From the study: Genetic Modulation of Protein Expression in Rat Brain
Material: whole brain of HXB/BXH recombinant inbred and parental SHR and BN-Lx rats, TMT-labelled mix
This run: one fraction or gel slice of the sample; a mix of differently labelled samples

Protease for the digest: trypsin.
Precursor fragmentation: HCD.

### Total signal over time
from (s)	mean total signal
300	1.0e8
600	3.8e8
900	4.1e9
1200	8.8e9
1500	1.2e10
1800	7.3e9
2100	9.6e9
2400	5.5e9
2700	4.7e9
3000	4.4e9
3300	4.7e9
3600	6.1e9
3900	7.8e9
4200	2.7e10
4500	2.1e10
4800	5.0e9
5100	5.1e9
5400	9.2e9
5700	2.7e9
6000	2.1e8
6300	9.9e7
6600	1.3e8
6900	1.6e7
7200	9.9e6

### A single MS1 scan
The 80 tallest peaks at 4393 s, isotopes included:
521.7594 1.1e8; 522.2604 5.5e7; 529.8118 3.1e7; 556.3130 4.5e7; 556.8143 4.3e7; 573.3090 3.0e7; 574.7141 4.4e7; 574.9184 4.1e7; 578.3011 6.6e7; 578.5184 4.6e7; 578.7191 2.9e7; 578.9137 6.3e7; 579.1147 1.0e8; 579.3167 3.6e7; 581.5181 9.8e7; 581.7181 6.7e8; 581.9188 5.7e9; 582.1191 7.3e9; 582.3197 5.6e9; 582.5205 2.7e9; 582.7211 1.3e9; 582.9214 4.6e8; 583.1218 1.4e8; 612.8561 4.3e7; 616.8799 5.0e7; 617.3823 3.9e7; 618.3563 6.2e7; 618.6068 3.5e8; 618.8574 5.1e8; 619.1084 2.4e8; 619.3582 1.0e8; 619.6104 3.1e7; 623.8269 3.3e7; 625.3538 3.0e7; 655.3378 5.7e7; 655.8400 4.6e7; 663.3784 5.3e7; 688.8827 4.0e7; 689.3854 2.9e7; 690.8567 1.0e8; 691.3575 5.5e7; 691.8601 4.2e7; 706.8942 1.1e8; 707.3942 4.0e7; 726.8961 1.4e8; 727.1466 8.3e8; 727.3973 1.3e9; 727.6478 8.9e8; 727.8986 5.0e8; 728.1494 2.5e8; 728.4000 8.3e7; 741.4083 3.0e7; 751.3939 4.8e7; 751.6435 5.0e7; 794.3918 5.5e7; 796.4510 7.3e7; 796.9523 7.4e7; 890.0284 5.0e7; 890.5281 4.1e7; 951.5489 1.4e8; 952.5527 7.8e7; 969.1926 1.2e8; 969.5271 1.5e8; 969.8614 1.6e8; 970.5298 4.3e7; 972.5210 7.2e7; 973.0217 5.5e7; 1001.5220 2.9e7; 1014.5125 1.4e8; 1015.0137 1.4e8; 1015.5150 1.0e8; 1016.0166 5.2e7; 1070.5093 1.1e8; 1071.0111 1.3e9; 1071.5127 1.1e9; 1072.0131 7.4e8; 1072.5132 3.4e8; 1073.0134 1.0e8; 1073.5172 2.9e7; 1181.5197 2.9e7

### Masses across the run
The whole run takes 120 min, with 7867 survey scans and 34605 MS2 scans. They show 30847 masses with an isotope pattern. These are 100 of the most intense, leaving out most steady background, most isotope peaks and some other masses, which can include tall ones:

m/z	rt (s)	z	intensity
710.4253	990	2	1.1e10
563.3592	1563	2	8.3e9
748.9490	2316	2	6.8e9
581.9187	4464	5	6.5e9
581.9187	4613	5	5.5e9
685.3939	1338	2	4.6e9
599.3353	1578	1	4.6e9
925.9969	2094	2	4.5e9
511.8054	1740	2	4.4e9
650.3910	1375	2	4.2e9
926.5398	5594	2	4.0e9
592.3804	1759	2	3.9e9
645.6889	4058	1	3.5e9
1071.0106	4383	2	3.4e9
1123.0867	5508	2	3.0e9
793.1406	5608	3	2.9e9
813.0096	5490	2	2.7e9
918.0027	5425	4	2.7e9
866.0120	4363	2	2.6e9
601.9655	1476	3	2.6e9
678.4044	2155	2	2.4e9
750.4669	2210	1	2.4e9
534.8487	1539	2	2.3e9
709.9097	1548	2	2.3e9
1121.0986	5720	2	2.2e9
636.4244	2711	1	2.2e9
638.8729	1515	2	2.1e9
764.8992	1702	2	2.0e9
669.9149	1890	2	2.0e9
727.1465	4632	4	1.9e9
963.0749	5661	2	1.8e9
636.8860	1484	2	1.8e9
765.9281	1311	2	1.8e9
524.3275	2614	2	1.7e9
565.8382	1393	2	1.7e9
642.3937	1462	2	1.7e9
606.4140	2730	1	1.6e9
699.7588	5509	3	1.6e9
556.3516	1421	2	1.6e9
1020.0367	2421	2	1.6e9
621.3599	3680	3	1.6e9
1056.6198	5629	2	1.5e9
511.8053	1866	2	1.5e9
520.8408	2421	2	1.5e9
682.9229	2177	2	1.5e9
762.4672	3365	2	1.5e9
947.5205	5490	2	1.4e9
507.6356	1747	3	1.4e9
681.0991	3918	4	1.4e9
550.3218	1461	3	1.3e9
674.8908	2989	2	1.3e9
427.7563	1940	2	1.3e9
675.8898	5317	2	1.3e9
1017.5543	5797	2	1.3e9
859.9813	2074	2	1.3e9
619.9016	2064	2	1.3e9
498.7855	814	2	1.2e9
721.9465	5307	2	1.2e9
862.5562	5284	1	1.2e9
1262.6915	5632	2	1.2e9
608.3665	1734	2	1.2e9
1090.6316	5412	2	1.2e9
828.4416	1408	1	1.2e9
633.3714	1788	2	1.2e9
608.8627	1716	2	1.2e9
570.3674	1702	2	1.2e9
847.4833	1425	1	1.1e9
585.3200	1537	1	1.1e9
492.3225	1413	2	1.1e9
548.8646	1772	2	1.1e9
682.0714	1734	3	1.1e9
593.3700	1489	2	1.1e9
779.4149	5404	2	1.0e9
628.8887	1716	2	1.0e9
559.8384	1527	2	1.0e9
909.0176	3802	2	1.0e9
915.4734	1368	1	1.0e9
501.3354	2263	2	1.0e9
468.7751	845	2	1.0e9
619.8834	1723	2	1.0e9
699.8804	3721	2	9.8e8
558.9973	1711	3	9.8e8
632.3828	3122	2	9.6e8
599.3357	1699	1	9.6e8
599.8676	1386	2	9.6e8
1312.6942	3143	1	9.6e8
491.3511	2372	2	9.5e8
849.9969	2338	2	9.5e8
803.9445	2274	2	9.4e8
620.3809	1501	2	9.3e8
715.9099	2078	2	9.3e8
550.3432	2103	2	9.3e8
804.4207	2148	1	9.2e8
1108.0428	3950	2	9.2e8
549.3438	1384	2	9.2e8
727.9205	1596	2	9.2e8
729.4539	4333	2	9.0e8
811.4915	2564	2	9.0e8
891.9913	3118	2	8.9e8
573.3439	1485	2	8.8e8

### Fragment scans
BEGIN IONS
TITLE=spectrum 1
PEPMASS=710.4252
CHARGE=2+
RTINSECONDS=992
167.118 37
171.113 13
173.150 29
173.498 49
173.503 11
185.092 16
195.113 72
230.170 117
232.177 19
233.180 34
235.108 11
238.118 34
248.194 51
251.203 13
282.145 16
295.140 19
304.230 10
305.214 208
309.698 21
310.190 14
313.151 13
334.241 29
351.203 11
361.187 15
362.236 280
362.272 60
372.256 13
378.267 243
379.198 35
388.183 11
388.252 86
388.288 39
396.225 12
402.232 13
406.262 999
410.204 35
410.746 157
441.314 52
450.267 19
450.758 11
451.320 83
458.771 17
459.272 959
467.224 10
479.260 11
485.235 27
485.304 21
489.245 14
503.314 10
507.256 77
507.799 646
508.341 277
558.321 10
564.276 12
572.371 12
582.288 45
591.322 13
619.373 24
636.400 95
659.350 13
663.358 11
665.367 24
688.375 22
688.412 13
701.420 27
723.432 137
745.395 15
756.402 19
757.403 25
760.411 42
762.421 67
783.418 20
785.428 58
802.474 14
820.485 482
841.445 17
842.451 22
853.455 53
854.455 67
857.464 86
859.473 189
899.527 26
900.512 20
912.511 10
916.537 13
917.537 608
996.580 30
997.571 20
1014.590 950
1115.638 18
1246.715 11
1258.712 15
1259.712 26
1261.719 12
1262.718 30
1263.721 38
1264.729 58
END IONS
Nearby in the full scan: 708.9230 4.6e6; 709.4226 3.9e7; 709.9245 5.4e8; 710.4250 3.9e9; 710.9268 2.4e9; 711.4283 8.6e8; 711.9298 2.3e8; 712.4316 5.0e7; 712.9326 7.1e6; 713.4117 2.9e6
Best hit: (+304.21)-TPPPSQGK(+304.21), probability 0.99
Source protein: Myelin basic protein (Mbp, P02688)
Ions assigned:
  451.320 y1+
  508.341 y2+
  636.400 y3+
  723.432 y4+
  820.485 y5+
  410.746 y5++
  917.537 y6+
  459.272 y6++
  1014.590 y7+
  507.799 y7++
  406.262 b1+
  503.314 b2+
  912.511 b6+
  619.373 y3-NH3+
  802.474 y5-H2O+
  402.232 y5-NH3++
  899.527 y6-H2O+
  900.512 y6-NH3+
  450.267 y6-H2O++
  450.758 y6-NH3++
  996.580 y7-H2O+
  997.571 y7-NH3+
  485.304 b2-H2O+
  378.267 a1+
  572.371 a3+
  701.420 precursor-H2O++
  167.118 internal-PP-CO
  185.092 internal-PS
  195.113 internal-PP
  282.145 internal-PPS
  295.140 internal-PSQ-H2O
  313.151 internal-PSQ
  379.198 internal-PPPS
  410.204 internal-PPSQ
  467.224 internal-PPSQG
  507.256 internal-PPPSQ
  564.276 internal-PPPSQG
  305.214 cleaved tag

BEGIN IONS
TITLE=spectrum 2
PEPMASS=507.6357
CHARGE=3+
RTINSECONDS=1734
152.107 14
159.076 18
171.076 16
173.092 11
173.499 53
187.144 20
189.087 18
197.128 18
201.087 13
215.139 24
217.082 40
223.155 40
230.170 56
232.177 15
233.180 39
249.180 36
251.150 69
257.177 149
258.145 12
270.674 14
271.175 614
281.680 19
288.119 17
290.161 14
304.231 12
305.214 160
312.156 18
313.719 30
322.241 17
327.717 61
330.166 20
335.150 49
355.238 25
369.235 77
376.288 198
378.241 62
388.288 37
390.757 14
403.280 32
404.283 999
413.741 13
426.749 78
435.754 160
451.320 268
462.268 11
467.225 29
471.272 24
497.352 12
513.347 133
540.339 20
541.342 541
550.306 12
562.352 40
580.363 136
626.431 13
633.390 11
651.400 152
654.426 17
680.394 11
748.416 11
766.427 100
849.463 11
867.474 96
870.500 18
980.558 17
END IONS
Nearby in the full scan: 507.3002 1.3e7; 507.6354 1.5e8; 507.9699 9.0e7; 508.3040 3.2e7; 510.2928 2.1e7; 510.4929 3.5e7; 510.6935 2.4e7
Best hit: (+304.21)-VHLTDAEK(+304.21), probability 0.99
Source protein: Hemoglobin subunit beta-1 (Hbb, P02091) (or a close relative)
Ions assigned:
  451.320 y1+
  580.363 y2+
  651.400 y3+
  766.427 y4+
  867.474 y5+
  980.558 y6+
  404.283 b1+
  541.342 b2+
  271.175 b2++
  654.426 b3+
  327.717 b3++
  378.241 b4++
  870.500 b5+
  435.754 b5++
  471.272 b6++
  562.352 y2-H2O+
  281.680 y2-H2O++
  633.390 y3-H2O+
  748.416 y4-H2O+
  849.463 y5-H2O+
  550.306 y7-H2O++
  369.235 b4-H2O++
  426.749 b5-H2O++
  462.268 b6-H2O++
  376.288 a1+
  513.347 a2+
  626.431 a3+
  173.092 internal-AE-CO
  187.144 internal-LT-CO
  189.087 internal-TD-CO
  197.128 internal-LT-H2O
  201.087 internal-AE
  215.139 internal-LT
  217.082 internal-TD
  223.155 internal-HL-CO
  251.150 internal-HL
  288.119 internal-TDA
  312.156 internal-LTD-H2O
  330.166 internal-LTD
  467.225 internal-HLTD
  305.214 cleaved tag

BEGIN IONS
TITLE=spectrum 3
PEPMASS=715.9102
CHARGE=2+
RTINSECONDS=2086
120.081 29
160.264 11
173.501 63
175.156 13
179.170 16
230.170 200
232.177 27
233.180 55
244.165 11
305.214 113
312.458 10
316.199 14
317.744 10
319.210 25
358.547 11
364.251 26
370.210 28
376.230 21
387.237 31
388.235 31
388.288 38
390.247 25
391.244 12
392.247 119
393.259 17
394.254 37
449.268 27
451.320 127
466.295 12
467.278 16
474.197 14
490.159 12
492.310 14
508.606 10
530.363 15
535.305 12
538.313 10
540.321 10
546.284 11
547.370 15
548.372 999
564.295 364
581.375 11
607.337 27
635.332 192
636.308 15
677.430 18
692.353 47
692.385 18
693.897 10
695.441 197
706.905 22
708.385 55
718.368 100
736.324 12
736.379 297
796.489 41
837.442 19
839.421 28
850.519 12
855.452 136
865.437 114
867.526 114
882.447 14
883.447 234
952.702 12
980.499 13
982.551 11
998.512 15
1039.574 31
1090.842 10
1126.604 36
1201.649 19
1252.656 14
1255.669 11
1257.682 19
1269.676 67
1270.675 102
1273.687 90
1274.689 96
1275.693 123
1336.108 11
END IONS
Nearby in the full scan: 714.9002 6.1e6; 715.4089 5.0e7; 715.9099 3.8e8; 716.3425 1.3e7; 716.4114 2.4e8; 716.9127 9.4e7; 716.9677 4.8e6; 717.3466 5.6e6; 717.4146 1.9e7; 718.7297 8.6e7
Best hit: (+304.21)-SGDATFPK(+304.21), probability 0.99
Source protein: Opioid-binding protein/cell adhesion molecule (Opcml, P32736) (or a close relative)
Ions assigned:
  451.320 y1+
  548.372 y2+
  695.441 y3+
  796.489 y4+
  867.526 y5+
  982.551 y6+
  1039.574 y7+
  392.247 b1+
  449.268 b2+
  564.295 b3+
  635.332 b4+
  736.379 b5+
  883.447 b6+
  980.499 b7+
  530.363 y2-H2O+
  677.430 y3-H2O+
  546.284 b3-H2O+
  718.368 b5-H2O+
  865.437 b6-H2O+
  364.251 a1+
  607.337 a4+
  708.385 a5+
  855.452 a6+
  706.905 precursor-H2O++
  120.081 Imm-F
  305.214 cleaved tag

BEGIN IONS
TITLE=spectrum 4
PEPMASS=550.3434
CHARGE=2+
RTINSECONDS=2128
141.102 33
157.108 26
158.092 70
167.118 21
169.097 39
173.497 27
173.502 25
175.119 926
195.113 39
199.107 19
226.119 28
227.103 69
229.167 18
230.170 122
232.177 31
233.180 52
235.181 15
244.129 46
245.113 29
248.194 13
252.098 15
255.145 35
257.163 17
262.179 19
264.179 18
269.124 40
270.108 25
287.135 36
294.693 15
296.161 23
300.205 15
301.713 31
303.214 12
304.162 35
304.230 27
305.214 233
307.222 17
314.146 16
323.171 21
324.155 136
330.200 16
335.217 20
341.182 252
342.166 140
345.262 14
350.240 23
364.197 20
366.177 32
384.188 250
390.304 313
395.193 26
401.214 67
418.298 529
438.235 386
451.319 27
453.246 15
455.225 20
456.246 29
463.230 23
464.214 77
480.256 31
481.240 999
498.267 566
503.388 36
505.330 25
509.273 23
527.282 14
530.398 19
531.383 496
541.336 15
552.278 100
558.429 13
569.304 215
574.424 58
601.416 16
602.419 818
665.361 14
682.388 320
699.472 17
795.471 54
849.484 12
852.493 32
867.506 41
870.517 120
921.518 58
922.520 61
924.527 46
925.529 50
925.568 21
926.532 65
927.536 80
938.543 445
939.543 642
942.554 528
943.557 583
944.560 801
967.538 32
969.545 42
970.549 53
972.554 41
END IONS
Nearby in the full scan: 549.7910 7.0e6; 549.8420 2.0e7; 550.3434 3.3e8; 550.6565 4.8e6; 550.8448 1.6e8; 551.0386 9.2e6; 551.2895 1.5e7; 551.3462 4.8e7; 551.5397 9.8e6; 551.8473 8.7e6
Best hit: (+304.21)-IIAPPER, probability 0.99
Source protein: Actin, cytoplasmic 1 (Actb, P60711) (or a close relative)
Ions assigned:
  175.119 y1+
  304.162 y2+
  401.214 y3+
  498.267 y4+
  569.304 y5+
  682.388 y6+
  418.298 b1+
  531.383 b2+
  602.419 b3+
  699.472 b4+
  925.568 b6+
  157.108 y1-H2O+
  158.092 y1-NH3+
  287.135 y2-NH3+
  384.188 y3-NH3+
  480.256 y4-H2O+
  481.240 y4-NH3+
  552.278 y5-NH3+
  665.361 y6-NH3+
  390.304 a1+
  503.388 a2+
  574.424 a3+
  541.336 precursor-H2O++
  141.102 internal-AP-CO
  167.118 internal-PP-CO
  169.097 internal-AP
  195.113 internal-PP
  199.107 internal-PE-CO
  227.103 internal-PE
  324.155 internal-PPE
  395.193 internal-APPE
  305.214 cleaved tag

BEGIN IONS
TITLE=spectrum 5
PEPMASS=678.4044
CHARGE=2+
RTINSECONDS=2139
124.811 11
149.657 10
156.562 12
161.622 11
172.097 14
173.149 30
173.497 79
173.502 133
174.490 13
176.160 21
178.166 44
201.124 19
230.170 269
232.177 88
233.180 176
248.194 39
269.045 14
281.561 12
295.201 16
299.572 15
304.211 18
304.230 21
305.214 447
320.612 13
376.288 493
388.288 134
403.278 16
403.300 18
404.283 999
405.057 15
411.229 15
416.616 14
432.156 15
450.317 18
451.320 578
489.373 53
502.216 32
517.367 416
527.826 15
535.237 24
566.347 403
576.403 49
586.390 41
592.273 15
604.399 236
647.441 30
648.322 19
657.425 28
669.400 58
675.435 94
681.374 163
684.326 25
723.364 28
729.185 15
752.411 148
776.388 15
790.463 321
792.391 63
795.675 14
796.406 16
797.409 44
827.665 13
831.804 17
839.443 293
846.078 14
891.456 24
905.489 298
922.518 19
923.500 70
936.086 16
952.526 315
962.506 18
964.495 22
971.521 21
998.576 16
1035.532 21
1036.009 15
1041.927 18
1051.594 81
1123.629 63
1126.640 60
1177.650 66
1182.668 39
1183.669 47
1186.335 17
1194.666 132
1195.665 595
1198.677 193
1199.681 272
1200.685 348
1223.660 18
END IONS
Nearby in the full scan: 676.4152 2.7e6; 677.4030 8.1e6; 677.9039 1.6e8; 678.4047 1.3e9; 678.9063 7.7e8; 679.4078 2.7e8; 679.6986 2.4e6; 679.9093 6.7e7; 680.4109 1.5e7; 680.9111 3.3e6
Best hit: (+304.21)-VLSADDK(+304.21), probability 0.98
Source protein: Hemoglobin subunit alpha-1/2 (Hba1, P01946) (or a close relative)
Ions assigned:
  451.320 y1+
  566.347 y2+
  681.374 y3+
  752.411 y4+
  839.443 y5+
  952.526 y6+
  404.283 b1+
  517.367 b2+
  604.399 b3+
  675.435 b4+
  790.463 b5+
  905.489 b6+
  586.390 b3-H2O+
  657.425 b4-H2O+
  376.288 a1+
  489.373 a2+
  576.403 a3+
  647.441 a4+
  669.400 precursor-H2O++
  201.124 internal-LS
  305.214 cleaved tag

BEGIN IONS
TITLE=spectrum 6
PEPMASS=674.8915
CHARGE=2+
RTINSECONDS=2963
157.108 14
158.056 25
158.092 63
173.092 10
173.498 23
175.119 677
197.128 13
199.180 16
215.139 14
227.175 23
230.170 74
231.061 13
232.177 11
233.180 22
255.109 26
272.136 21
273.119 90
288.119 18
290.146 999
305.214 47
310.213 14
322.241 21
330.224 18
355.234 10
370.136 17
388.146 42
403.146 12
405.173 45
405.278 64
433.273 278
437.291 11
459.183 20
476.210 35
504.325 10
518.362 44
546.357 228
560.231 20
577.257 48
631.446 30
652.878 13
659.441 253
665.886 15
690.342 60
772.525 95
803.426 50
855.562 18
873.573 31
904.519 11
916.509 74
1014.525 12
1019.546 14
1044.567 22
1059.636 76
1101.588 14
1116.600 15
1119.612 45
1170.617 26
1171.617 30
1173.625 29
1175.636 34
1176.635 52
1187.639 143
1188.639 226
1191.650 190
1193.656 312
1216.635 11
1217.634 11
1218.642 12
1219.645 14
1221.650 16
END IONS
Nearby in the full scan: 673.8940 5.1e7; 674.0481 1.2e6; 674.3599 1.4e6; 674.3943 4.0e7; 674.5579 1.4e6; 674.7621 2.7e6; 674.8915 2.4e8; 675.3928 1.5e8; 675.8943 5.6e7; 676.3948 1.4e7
Best hit: (+304.21)-QLLLTADDR, probability 0.99
Source protein: Fructose-bisphosphate aldolase A (Aldoa, P05065)
Ions assigned:
  175.119 y1+
  290.146 y2+
  405.173 y3+
  476.210 y4+
  577.257 y5+
  690.342 y6+
  803.426 y7+
  916.509 y8+
  433.273 b1+
  546.357 b2+
  659.441 b3+
  772.525 b4+
  873.573 b5+
  1059.636 b7+
  157.108 y1-H2O+
  158.092 y1-NH3+
  272.136 y2-H2O+
  273.119 y2-NH3+
  388.146 y3-NH3+
  459.183 y4-NH3+
  560.231 y5-NH3+
  855.562 b5-H2O+
  405.278 a1+
  518.362 a2+
  631.446 a3+
  665.886 precursor-H2O++
  173.092 internal-TA
  197.128 internal-LT-H2O
  199.180 internal-LL-CO
  215.139 internal-LT
  227.175 internal-LL
  231.061 internal-DD
  288.119 internal-TAD
  403.146 internal-TADD
  305.214 cleaved tag

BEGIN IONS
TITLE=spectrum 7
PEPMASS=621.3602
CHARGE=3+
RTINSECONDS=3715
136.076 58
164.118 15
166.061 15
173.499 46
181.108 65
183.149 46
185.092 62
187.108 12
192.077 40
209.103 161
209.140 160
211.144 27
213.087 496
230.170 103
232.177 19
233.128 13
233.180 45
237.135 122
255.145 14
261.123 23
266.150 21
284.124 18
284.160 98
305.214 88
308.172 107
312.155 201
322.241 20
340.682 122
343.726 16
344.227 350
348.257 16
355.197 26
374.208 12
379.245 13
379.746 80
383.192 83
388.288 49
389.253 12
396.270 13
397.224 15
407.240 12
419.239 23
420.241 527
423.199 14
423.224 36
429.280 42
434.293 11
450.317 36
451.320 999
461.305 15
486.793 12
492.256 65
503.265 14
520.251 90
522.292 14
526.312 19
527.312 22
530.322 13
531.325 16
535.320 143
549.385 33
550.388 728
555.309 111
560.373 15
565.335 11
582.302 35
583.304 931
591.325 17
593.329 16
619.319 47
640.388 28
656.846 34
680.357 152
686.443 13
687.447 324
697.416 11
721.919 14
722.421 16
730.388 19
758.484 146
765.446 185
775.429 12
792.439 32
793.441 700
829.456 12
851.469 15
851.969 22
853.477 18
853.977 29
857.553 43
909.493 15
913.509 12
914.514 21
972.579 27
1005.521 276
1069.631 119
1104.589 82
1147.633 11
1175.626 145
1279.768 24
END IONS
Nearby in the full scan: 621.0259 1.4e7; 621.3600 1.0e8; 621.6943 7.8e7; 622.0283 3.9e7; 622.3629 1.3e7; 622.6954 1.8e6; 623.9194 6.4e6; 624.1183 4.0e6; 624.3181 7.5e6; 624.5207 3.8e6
Best hit: (+304.21)-DYPLPDVAHVK(+304.21), probability 0.99
Source protein: Cytochrome c oxidase subunit 4 isoform 1, mitochondrial (Cox4i1, P10888)
Ions assigned:
  451.320 y1+
  550.388 y2+
  687.447 y3+
  344.227 y3++
  758.484 y4+
  379.746 y4++
  857.553 y5+
  429.280 y5++
  972.579 y6+
  486.793 y6++
  1069.631 y7+
  535.320 y7++
  1279.768 y9+
  640.388 y9++
  721.919 y10++
  420.241 b1+
  583.304 b2+
  680.357 b3+
  793.441 b4+
  1005.521 b6+
  1104.589 b7+
  1175.626 b8+
  656.846 b9++
  434.293 y1-NH3+
  526.312 y7-H2O++
  775.429 b4-H2O+
  555.309 a2+
  765.446 a4+
  1147.633 a8+
  181.108 internal-AH-CO
  183.149 internal-PL-CO
  185.092 internal-PD-CO
  209.103 internal-AH
  209.140 internal-HV-CO
  211.144 internal-PL
  213.087 internal-PD
  233.128 internal-YP-CO
  237.135 internal-HV
  261.123 internal-YP
  308.172 internal-VAH
  312.155 internal-PDV
  374.208 internal-YPL
  383.192 internal-PDVA
  407.240 internal-VAHV
  423.199 internal-DVAH
  423.224 internal-PLPD
  520.251 internal-PDVAH
  522.292 internal-PLPDV
  593.329 internal-PLPDVA
  619.319 internal-PDVAHV
  136.076 Imm-Y
  305.214 cleaved tag
  722.421 y10++ iso1

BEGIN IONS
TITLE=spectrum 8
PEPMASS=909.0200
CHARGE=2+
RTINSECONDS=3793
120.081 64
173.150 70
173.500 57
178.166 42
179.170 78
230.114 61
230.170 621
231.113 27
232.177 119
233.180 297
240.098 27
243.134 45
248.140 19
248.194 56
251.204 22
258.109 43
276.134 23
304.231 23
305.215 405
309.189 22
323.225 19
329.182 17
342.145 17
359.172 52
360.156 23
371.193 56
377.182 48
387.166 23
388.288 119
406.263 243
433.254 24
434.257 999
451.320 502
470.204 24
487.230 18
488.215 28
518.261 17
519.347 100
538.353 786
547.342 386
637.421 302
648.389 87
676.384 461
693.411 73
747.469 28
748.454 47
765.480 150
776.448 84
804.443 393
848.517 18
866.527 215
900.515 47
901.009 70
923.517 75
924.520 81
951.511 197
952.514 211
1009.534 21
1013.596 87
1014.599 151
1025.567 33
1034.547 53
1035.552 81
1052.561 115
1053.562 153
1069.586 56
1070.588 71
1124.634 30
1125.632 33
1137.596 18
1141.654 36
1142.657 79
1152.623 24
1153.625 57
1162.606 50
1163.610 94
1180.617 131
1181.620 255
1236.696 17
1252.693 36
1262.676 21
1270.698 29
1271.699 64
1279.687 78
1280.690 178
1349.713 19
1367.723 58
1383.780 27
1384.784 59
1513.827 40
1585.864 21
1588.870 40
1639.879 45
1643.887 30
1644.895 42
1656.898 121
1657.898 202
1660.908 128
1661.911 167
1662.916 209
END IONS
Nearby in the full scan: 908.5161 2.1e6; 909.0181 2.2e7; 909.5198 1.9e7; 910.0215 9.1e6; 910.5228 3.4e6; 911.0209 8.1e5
Best hit: (+304.21)-ELEQFTQVSK(+304.21), probability 0.99
Source protein: NADH dehydrogenase [ubiquinone] 1 beta subcomplex subunit 10 (Ndufb10, A6HCX0)
Ions assigned:
  451.320 y1+
  538.353 y2+
  637.421 y3+
  765.480 y4+
  866.527 y5+
  1013.596 y6+
  1141.654 y7+
  1270.698 y8+
  1383.780 y9+
  434.257 b1+
  547.342 b2+
  676.384 b3+
  804.443 b4+
  951.511 b5+
  1052.561 b6+
  1180.617 b7+
  1279.687 b8+
  747.469 y4-H2O+
  748.454 y4-NH3+
  848.517 y5-H2O+
  1124.634 y7-NH3+
  1252.693 y8-H2O+
  1034.547 b6-H2O+
  1162.606 b7-H2O+
  406.263 a1+
  519.347 a2+
  648.389 a3+
  776.448 a4+
  923.517 a5+
  1152.623 a7+
  230.114 internal-TQ
  240.098 internal-EQ-H2O
  243.134 internal-LE
  248.140 internal-QF-CO
  258.109 internal-EQ
  276.134 internal-QF
  329.182 internal-TQV
  359.172 internal-QFT-H2O
  371.193 internal-LEQ
  377.182 internal-QFT
  518.261 internal-LEQF
  120.081 Imm-F
  305.215 cleaved tag
  924.520 a5+ iso1
  952.514 b5+ iso1
  1125.632 y7-NH3+ iso1

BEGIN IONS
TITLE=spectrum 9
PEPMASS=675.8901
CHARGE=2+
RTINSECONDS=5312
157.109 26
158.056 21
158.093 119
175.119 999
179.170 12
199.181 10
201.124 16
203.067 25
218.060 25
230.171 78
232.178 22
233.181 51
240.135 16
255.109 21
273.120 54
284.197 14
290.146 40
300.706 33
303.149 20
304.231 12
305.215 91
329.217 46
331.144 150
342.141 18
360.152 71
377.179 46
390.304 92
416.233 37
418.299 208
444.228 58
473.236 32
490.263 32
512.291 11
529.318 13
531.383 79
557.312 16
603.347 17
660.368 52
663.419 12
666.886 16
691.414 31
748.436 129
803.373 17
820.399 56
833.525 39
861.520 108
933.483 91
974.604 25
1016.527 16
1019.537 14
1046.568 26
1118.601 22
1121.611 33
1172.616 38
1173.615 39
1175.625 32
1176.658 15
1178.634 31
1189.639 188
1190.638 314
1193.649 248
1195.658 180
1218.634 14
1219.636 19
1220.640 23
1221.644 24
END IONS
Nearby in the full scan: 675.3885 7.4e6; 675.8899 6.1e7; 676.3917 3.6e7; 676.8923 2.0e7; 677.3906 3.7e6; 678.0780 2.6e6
Best hit: (+304.21)-LLC(+57.02)GLLSDR, probability 0.99
Source protein: Macrophage migration inhibitory factor (Mif, P30904)
Ions assigned:
  175.119 y1+
  290.146 y2+
  377.179 y3+
  490.263 y4+
  603.347 y5+
  660.368 y6+
  820.399 y7+
  933.483 y8+
  418.299 b1+
  531.383 b2+
  691.414 b3+
  748.436 b4+
  861.520 b5+
  974.604 b6+
  1176.658 b8+
  157.109 y1-H2O+
  158.093 y1-NH3+
  273.120 y2-NH3+
  360.152 y3-NH3+
  473.236 y4-NH3+
  803.373 y7-NH3+
  390.304 a1+
  663.419 a3+
  833.525 a5+
  666.886 precursor-H2O++
  201.124 internal-LS
  203.067 internal-SD
  218.060 internal-C(+57.02)G
  284.197 internal-GLL
  331.144 internal-LC(+57.02)G
  444.228 internal-LC(+57.02)GL
  305.215 cleaved tag

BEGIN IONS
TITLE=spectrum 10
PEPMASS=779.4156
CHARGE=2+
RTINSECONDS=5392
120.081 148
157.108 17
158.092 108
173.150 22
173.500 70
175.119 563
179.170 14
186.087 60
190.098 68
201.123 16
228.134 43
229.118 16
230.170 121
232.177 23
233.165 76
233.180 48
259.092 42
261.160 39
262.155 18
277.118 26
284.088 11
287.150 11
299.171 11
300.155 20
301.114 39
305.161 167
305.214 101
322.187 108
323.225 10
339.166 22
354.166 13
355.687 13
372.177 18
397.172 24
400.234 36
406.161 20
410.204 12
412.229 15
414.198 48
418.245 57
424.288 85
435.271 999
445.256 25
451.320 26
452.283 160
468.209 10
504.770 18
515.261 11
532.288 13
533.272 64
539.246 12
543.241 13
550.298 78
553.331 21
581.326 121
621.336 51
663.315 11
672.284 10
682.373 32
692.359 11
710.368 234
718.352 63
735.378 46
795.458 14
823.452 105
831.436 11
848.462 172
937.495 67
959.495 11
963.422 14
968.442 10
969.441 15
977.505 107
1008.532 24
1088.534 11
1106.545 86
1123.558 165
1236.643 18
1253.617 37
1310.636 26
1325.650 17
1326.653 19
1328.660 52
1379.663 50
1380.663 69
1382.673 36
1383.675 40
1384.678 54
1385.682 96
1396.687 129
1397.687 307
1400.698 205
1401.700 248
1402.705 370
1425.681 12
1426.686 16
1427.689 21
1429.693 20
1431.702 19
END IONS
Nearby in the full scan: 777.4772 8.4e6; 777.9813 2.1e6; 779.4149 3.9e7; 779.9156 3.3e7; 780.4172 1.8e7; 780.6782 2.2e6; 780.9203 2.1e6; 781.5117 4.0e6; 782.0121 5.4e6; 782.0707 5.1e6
Best hit: (+304.21)-FEELNADLFR, probability 0.99
Source protein: Heat shock cognate 71 kDa protein (Hspa8, P63018) (or a close relative)
Ions assigned:
  175.119 y1+
  322.187 y2+
  435.271 y3+
  550.298 y4+
  621.336 y5+
  735.378 y6+
  848.462 y7+
  977.505 y8+
  1106.545 y9+
  452.283 b1+
  581.326 b2+
  710.368 b3+
  823.452 b4+
  937.495 b5+
  1008.532 b6+
  1123.558 b7+
  1236.643 b8+
  157.108 y1-H2O+
  158.092 y1-NH3+
  305.161 y2-NH3+
  418.245 y3-NH3+
  532.288 y4-H2O+
  533.272 y4-NH3+
  718.352 y6-NH3+
  831.436 y7-NH3+
  959.495 y8-H2O+
  1088.534 y9-H2O+
  692.359 b3-H2O+
  424.288 a1+
  553.331 a2+
  682.373 a3+
  795.458 a4+
  186.087 internal-NA
  201.123 internal-DL-CO
  228.134 internal-LN
  229.118 internal-DL
  233.165 internal-LF-CO
  259.092 internal-EE
  261.160 internal-LF
  299.171 internal-LNA
  300.155 internal-ADL
  301.114 internal-NAD
  354.166 internal-EEL-H2O
  372.177 internal-EEL
  414.198 internal-LNAD
  120.081 Imm-F
  305.214 cleaved tag

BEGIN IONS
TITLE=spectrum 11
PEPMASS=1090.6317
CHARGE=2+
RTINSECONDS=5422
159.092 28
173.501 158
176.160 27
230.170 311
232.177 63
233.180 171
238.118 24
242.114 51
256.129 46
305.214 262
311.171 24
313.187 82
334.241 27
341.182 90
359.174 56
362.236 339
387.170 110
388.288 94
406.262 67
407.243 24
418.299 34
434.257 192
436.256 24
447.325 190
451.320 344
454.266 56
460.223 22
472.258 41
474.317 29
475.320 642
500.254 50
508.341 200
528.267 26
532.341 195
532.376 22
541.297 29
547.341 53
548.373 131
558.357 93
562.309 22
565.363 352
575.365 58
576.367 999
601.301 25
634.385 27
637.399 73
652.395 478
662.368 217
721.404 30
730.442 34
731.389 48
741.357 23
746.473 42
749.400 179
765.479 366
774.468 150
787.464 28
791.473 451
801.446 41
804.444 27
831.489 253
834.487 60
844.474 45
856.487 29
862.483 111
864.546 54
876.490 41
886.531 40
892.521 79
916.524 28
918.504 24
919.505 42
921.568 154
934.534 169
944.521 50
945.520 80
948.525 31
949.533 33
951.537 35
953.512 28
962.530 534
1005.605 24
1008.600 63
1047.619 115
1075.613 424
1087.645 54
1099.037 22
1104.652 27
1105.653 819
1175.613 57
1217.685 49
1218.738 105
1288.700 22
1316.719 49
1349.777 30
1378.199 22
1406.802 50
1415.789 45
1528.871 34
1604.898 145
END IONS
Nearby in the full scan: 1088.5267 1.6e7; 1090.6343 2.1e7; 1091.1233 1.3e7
Best hit: (+304.21)-GLTPTGMLPSGVLSGGK(+304.21), probability 0.99
Source protein: Protein phosphatase 3 catalytic subunit alpha (Ppp3ca, P63329)
Ions assigned:
  451.320 y1+
  508.341 y2+
  565.363 y3+
  652.395 y4+
  765.479 y5+
  864.546 y6+
  921.568 y7+
  1008.600 y8+
  1105.653 y9+
  1218.738 y10+
  1349.777 y11+
  1406.802 y12+
  1604.898 y14+
  362.236 b1+
  475.320 b2+
  576.367 b3+
  774.468 b5+
  831.489 b6+
  962.530 b7+
  1075.613 b8+
  1316.719 b11+
  1415.789 b12+
  1528.871 b13+
  634.385 y4-H2O+
  1087.645 y9-H2O+
  844.474 y15-H2O++
  558.357 b3-H2O+
  944.521 b7-H2O+
  334.241 a1+
  447.325 a2+
  548.373 a3+
  746.473 a5+
  934.534 a7+
  1047.619 a8+
  238.118 internal-PTG-H2O
  242.114 internal-PSG
  256.129 internal-PTG
  341.182 internal-PSGV
  387.170 internal-PTGM
  454.266 internal-PSGVL
  500.254 internal-PTGML
  541.297 internal-PSGVLS
  305.214 cleaved tag

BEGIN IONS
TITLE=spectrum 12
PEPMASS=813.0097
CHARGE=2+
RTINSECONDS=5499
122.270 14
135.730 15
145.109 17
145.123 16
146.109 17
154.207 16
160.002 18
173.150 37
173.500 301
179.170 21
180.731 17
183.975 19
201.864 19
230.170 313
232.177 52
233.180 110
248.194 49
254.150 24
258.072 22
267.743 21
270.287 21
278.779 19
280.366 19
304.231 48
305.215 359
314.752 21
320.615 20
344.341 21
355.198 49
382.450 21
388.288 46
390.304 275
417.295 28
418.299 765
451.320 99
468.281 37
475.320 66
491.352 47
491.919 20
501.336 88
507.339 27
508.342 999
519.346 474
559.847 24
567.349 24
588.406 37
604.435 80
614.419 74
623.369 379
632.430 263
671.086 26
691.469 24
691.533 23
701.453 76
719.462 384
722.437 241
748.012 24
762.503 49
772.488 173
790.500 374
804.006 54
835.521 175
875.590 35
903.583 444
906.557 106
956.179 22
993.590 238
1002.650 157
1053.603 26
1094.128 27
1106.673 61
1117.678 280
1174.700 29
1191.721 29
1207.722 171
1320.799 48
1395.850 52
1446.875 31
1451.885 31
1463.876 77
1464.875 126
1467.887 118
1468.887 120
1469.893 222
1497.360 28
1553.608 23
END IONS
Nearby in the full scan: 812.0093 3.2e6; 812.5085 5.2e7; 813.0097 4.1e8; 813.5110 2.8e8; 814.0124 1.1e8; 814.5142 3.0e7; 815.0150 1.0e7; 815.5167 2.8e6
Best hit: (+304.21)-LTLSALVDGK(+304.21), probability 0.99
Source protein: Non-selective voltage-gated ion channel VDAC2 (Vdac2, P81155) (or a close relative)
Ions assigned:
  451.320 y1+
  508.342 y2+
  623.369 y3+
  722.437 y4+
  835.521 y5+
  906.557 y6+
  993.590 y7+
  1106.673 y8+
  1207.722 y9+
  418.299 b1+
  519.346 b2+
  632.430 b3+
  719.462 b4+
  790.500 b5+
  903.583 b6+
  1002.650 b7+
  1117.678 b8+
  1174.700 b9+
  501.336 b2-H2O+
  614.419 b3-H2O+
  701.453 b4-H2O+
  772.488 b5-H2O+
  390.304 a1+
  491.352 a2+
  604.435 a3+
  691.469 a4+
  762.503 a5+
  875.590 a6+
  804.006 precursor-H2O++
  305.215 cleaved tag

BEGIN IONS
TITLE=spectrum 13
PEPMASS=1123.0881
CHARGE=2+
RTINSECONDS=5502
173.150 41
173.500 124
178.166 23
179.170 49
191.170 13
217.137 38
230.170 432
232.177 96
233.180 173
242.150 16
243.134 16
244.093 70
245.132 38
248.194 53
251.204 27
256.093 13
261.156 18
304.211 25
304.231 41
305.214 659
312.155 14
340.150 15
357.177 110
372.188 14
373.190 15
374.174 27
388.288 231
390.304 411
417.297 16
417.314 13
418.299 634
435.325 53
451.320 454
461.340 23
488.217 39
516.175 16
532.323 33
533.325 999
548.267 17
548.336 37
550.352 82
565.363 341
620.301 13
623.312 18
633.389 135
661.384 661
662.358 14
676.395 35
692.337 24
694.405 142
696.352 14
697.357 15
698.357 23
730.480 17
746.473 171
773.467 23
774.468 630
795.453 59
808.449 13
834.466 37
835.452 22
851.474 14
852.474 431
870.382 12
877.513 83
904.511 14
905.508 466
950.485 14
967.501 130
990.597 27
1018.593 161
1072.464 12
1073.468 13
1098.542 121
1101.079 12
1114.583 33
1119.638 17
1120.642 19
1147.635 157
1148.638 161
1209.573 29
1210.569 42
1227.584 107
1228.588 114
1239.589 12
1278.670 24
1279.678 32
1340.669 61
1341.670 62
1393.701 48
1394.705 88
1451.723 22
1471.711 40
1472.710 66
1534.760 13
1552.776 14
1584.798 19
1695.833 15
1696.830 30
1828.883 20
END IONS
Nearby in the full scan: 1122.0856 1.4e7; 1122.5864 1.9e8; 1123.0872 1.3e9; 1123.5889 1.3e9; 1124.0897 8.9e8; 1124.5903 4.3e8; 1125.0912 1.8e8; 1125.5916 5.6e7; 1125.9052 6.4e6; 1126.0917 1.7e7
Best hit: (+304.21)-IDQLMIEMDGTENK(+304.21), probability 0.99
Source protein: Alpha-enolase (Eno1, P04764)
Ions assigned:
  451.320 y1+
  565.363 y2+
  694.405 y3+
  795.453 y4+
  852.474 y5+
  967.501 y6+
  1098.542 y7+
  1227.584 y8+
  1340.669 y9+
  1471.711 y10+
  1584.798 y11+
  418.299 b1+
  533.325 b2+
  661.384 b3+
  774.468 b4+
  905.508 b5+
  1018.593 b6+
  1147.635 b7+
  1278.670 b8+
  1393.701 b9+
  548.336 y2-NH3+
  676.395 y3-H2O+
  834.466 y5-H2O+
  835.452 y5-NH3+
  1209.573 y8-H2O+
  1210.569 y8-NH3+
  1695.833 y12-NH3+
  390.304 a1+
  633.389 a3+
  746.473 a4+
  877.513 a5+
  990.597 a6+
  1119.638 a7+
  1114.583 precursor-NH3++
  217.137 internal-LM-CO
  242.150 internal-QL
  243.134 internal-IE
  244.093 internal-DQ
  245.132 internal-LM
  357.177 internal-DQL
  373.190 internal-QLM
  374.174 internal-MIE
  488.217 internal-DQLM
  305.214 cleaved tag
  1120.642 a7+ iso1
  1148.638 b7+ iso1
  1228.588 y8+ iso1
  1279.678 b8+ iso1
  1341.670 y9+ iso1
  1472.710 y10+ iso1
  1696.830 y12-NH3+ iso1

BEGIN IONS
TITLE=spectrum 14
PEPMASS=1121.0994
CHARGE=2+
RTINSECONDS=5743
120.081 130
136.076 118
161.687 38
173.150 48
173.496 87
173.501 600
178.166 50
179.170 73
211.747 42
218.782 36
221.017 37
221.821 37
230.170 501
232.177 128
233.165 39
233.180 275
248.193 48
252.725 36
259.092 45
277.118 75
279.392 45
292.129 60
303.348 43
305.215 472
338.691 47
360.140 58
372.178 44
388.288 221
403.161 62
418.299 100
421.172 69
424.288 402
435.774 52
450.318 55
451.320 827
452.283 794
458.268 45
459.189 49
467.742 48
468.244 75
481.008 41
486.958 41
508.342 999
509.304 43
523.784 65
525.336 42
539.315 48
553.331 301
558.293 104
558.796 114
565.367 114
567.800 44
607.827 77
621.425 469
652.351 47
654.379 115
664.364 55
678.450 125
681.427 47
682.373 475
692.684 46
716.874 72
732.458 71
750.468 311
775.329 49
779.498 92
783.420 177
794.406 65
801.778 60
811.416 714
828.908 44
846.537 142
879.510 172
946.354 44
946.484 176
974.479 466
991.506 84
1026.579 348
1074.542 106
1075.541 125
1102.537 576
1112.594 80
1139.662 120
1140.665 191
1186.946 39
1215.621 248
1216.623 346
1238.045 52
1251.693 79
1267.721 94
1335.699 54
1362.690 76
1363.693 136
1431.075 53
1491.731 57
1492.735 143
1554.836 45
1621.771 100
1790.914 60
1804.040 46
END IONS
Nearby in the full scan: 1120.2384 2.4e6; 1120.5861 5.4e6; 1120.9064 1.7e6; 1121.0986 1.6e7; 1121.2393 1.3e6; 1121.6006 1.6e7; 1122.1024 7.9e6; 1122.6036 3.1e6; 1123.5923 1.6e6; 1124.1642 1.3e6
Best hit: (+304.21)-FTEEYQLFEELGK(+304.21), probability 0.99
Source protein: calcium/calmodulin-dependent protein kinase (Camk2a, A0A8I6AKH1)
Ions assigned:
  451.320 y1+
  508.342 y2+
  621.425 y3+
  750.468 y4+
  879.510 y5+
  1026.579 y6+
  1139.662 y7+
  1267.721 y8+
  452.283 b1+
  553.331 b2+
  682.373 b3+
  811.416 b4+
  974.479 b5+
  1102.537 b6+
  1215.621 b7+
  1362.690 b8+
  1491.731 b9+
  732.458 y4-H2O+
  664.364 b3-H2O+
  424.288 a1+
  525.336 a2+
  654.379 a3+
  783.420 a4+
  946.484 a5+
  1074.542 a6+
  1112.594 precursor-NH3++
  259.092 internal-EE
  277.118 internal-FE
  292.129 internal-YQ
  360.140 internal-TEE
  372.178 internal-EEL
  403.161 internal-EYQ-H2O
  421.172 internal-EYQ
  120.081 Imm-F
  136.076 Imm-Y
  305.215 cleaved tag
  1075.541 a6+ iso1
  1216.623 b7+ iso1

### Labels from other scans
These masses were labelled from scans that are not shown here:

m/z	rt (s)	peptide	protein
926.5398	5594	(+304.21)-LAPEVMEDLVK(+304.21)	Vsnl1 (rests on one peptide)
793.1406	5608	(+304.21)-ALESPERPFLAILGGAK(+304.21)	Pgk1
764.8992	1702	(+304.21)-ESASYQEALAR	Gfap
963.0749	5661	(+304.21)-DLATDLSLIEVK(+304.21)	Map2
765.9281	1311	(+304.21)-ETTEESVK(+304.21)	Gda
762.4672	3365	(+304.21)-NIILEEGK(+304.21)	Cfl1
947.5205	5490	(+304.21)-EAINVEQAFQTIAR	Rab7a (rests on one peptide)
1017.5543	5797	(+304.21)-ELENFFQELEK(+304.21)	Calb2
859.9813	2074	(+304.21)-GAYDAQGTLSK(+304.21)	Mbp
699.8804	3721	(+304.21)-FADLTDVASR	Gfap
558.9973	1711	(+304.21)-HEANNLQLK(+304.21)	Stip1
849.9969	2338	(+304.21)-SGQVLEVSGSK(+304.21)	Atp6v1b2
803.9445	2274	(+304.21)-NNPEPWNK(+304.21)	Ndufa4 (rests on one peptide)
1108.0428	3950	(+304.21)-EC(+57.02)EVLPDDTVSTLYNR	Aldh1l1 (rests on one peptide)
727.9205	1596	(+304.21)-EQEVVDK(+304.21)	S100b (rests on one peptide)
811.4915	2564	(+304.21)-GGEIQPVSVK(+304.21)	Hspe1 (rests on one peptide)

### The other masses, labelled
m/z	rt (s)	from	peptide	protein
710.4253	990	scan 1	(+304.21)-TPPPSQGK(+304.21)	Mbp
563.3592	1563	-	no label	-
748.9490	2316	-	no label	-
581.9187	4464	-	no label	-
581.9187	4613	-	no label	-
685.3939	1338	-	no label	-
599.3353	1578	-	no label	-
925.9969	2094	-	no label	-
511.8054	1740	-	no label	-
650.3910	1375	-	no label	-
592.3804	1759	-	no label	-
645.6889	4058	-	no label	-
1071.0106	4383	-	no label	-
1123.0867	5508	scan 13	(+304.21)-IDQLMIEMDGTENK(+304.21)	Eno1
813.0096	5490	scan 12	(+304.21)-LTLSALVDGK(+304.21)	Vdac2 (or a close relative)
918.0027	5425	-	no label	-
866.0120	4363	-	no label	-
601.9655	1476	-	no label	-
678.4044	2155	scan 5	(+304.21)-VLSADDK(+304.21)	Hba1 (or a close relative)
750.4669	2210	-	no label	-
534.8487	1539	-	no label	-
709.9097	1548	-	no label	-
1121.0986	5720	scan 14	(+304.21)-FTEEYQLFEELGK(+304.21)	Camk2a
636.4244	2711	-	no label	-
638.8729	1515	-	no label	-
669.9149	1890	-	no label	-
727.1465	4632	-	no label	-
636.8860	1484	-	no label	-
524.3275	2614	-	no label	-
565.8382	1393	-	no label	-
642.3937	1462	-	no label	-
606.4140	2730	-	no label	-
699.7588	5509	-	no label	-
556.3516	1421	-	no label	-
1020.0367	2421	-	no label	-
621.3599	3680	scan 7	(+304.21)-DYPLPDVAHVK(+304.21)	Cox4i1
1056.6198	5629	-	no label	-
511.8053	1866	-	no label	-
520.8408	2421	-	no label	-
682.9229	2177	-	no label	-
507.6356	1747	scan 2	(+304.21)-VHLTDAEK(+304.21)	Hbb (or a close relative)
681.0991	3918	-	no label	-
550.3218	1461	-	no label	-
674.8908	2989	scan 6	(+304.21)-QLLLTADDR	Aldoa
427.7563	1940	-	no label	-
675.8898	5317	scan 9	(+304.21)-LLC(+57.02)GLLSDR	Mif
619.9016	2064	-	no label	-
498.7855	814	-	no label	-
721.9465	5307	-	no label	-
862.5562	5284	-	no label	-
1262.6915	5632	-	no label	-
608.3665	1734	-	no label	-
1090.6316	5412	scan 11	(+304.21)-GLTPTGMLPSGVLSGGK(+304.21)	Ppp3ca
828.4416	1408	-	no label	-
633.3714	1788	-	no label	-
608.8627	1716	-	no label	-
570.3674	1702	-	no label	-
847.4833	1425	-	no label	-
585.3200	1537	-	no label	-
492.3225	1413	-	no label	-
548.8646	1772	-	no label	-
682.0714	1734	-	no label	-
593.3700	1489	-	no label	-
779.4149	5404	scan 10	(+304.21)-FEELNADLFR	Hspa8 (or a close relative)
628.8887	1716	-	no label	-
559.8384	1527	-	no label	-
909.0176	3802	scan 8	(+304.21)-ELEQFTQVSK(+304.21)	Ndufb10
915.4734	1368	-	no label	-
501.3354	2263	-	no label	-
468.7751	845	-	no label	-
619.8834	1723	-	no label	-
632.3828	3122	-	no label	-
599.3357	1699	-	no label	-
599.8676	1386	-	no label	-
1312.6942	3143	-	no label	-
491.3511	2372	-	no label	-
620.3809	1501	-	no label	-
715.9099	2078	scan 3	(+304.21)-SGDATFPK(+304.21)	Opcml (or a close relative)
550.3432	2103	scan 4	(+304.21)-IIAPPER	Actb (or a close relative)
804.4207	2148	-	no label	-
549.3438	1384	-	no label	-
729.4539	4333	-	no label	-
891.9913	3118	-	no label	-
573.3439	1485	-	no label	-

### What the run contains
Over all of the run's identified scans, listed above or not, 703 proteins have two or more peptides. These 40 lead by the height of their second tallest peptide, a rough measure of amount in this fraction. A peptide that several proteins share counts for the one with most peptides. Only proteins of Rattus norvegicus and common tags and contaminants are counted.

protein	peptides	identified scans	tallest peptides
Myelin basic protein (Mbp, P02688)	4	108	1.1e10 1.3e9 6.5e8
Glial fibrillary acidic protein (Gfap, P47819)	7	22	2.0e9 9.8e8 2.8e8
Hemoglobin subunit beta-1 (Hbb, P02091)	4	31	1.4e9 7.0e8 7.0e7
Hemoglobin subunit alpha-1/2 (Hba1, P01946)	5	83	2.4e9 6.2e8 3.2e7
Clathrin heavy chain 1 (Cltc, P11442)	10	27	7.4e8 6.0e8 1.6e8
Hexokinase-1 (Hk1, P05708)	7	34	6.4e8 5.7e8 3.8e8
Pyruvate kinase PKM (Pkm, P11980)	4	28	6.5e8 5.3e8 4.4e8
Contactin-1 (Cntn1, Q63198)	7	16	6.4e8 5.1e8 2.3e7
Alpha-internexin (Ina, P23565)	8	19	8.0e8 5.0e8 4.1e8
Phosphoglycerate kinase 1 (Pgk1, P16617)	4	21	2.9e9 4.9e8 4.7e7
Guanine deaminase (Gda, Q9WTT6)	3	10	1.8e9 4.9e8 1.3e8
NADH dehydrogenase [ubiquinone] 1 beta subcomplex subunit 10 (Ndufb10, A6HCX0)	2	9	1.0e9 4.5e8
Transitional endoplasmic reticulum ATPase (Vcp, P46462)	3	6	5.7e8 3.7e8 2.5e8
Aconitate hydratase, mitochondrial (Aco2, Q9ER34)	8	35	7.7e8 3.6e8 1.0e8
Dihydropyrimidinase-related protein 2 (Dpysl2, P47942)	6	100	1.1e9 3.5e8 7.5e7
Alpha-enolase (Eno1, P04764)	6	37	3.0e9 3.4e8 3.3e7
Sodium/potassium-transporting ATPase subunit alpha-3 (Atp1a3, P06687)	9	26	5.1e8 3.3e8 3.0e8
Actin, cytoplasmic 1 (Actb, P60711)	6	27	9.3e8 3.1e8 3.1e8
Sodium/potassium-transporting ATPase subunit alpha-1 (Atp1a1, P06685)	6	20	3.2e8 3.0e8 2.4e8
Macrophage migration inhibitory factor (Mif, P30904)	2	19	1.3e9 3.0e8
Catenin beta-1 (Ctnnb1, Q9WU82)	5	17	3.0e8 2.8e8 1.5e8
Neuromodulin (Gap43, P07936)	4	9	4.1e8 2.8e8 2.1e8
Dihydropyrimidinase-related protein 3 (Dpysl3, Q62952)	2	8	2.8e8 2.5e8
Microtubule-associated protein 1A (Map1a, P34926)	9	32	2.6e8 2.4e8 1.0e8
Spectrin beta chain (Sptbn1, A6JQC5)	10	25	4.6e8 2.4e8 2.2e8
Ankyrin 2 (Ank2, F1M5N3)	7	18	3.6e8 2.4e8 4.0e7
Tubulin alpha-1B chain (Tuba1b, Q6P9V9) (or a close relative)	9	206	6.9e8 2.3e8 5.5e7
Vimentin (Vim, P31000)	2	23	2.4e8 2.3e8
Neural cell adhesion molecule 1 (Ncam1, P13596)	6	21	4.8e8 2.3e8 2.3e8
Calcium/calmodulin-dependent protein kinase type II subunit gamma (Camk2g, P11730)	3	12	3.4e8 2.1e8 6.4e7
AP-2 complex subunit mu (Ap2m1, P84092)	2	6	3.1e8 1.9e8
small monomeric GTPase (Rab5c, F7ERX6)	5	15	2.6e8 1.8e8 1.7e8
Spectrin alpha chain, non-erythrocytic 1 (Sptan1, P16086)	15	45	1.1e9 1.7e8 1.4e8
Microtubule-associated protein 2 (Map2, P15146)	12	37	1.8e9 1.5e8 6.4e7
Fructose-bisphosphate aldolase A (Aldoa, P05065)	5	25	1.3e9 1.5e8 6.2e7
Malate dehydrogenase, mitochondrial (Mdh2, P04636)	5	25	4.5e8 1.5e8 4.8e7
ATP synthase F(1) complex catalytic subunit beta, mitochondrial (Atp5f1b, P10719)	4	19	7.6e8 1.5e8 1.4e8
Stress-induced-phosphoprotein 1 (Stip1, O35814)	4	12	9.8e8 1.5e8 3.9e7
Nucleolin (Ncl, P13383)	3	5	1.6e8 1.5e8 2.4e6
Tenascin-R (Tnr, F1LQ63)	3	17	3.4e8 1.4e8 1.2e8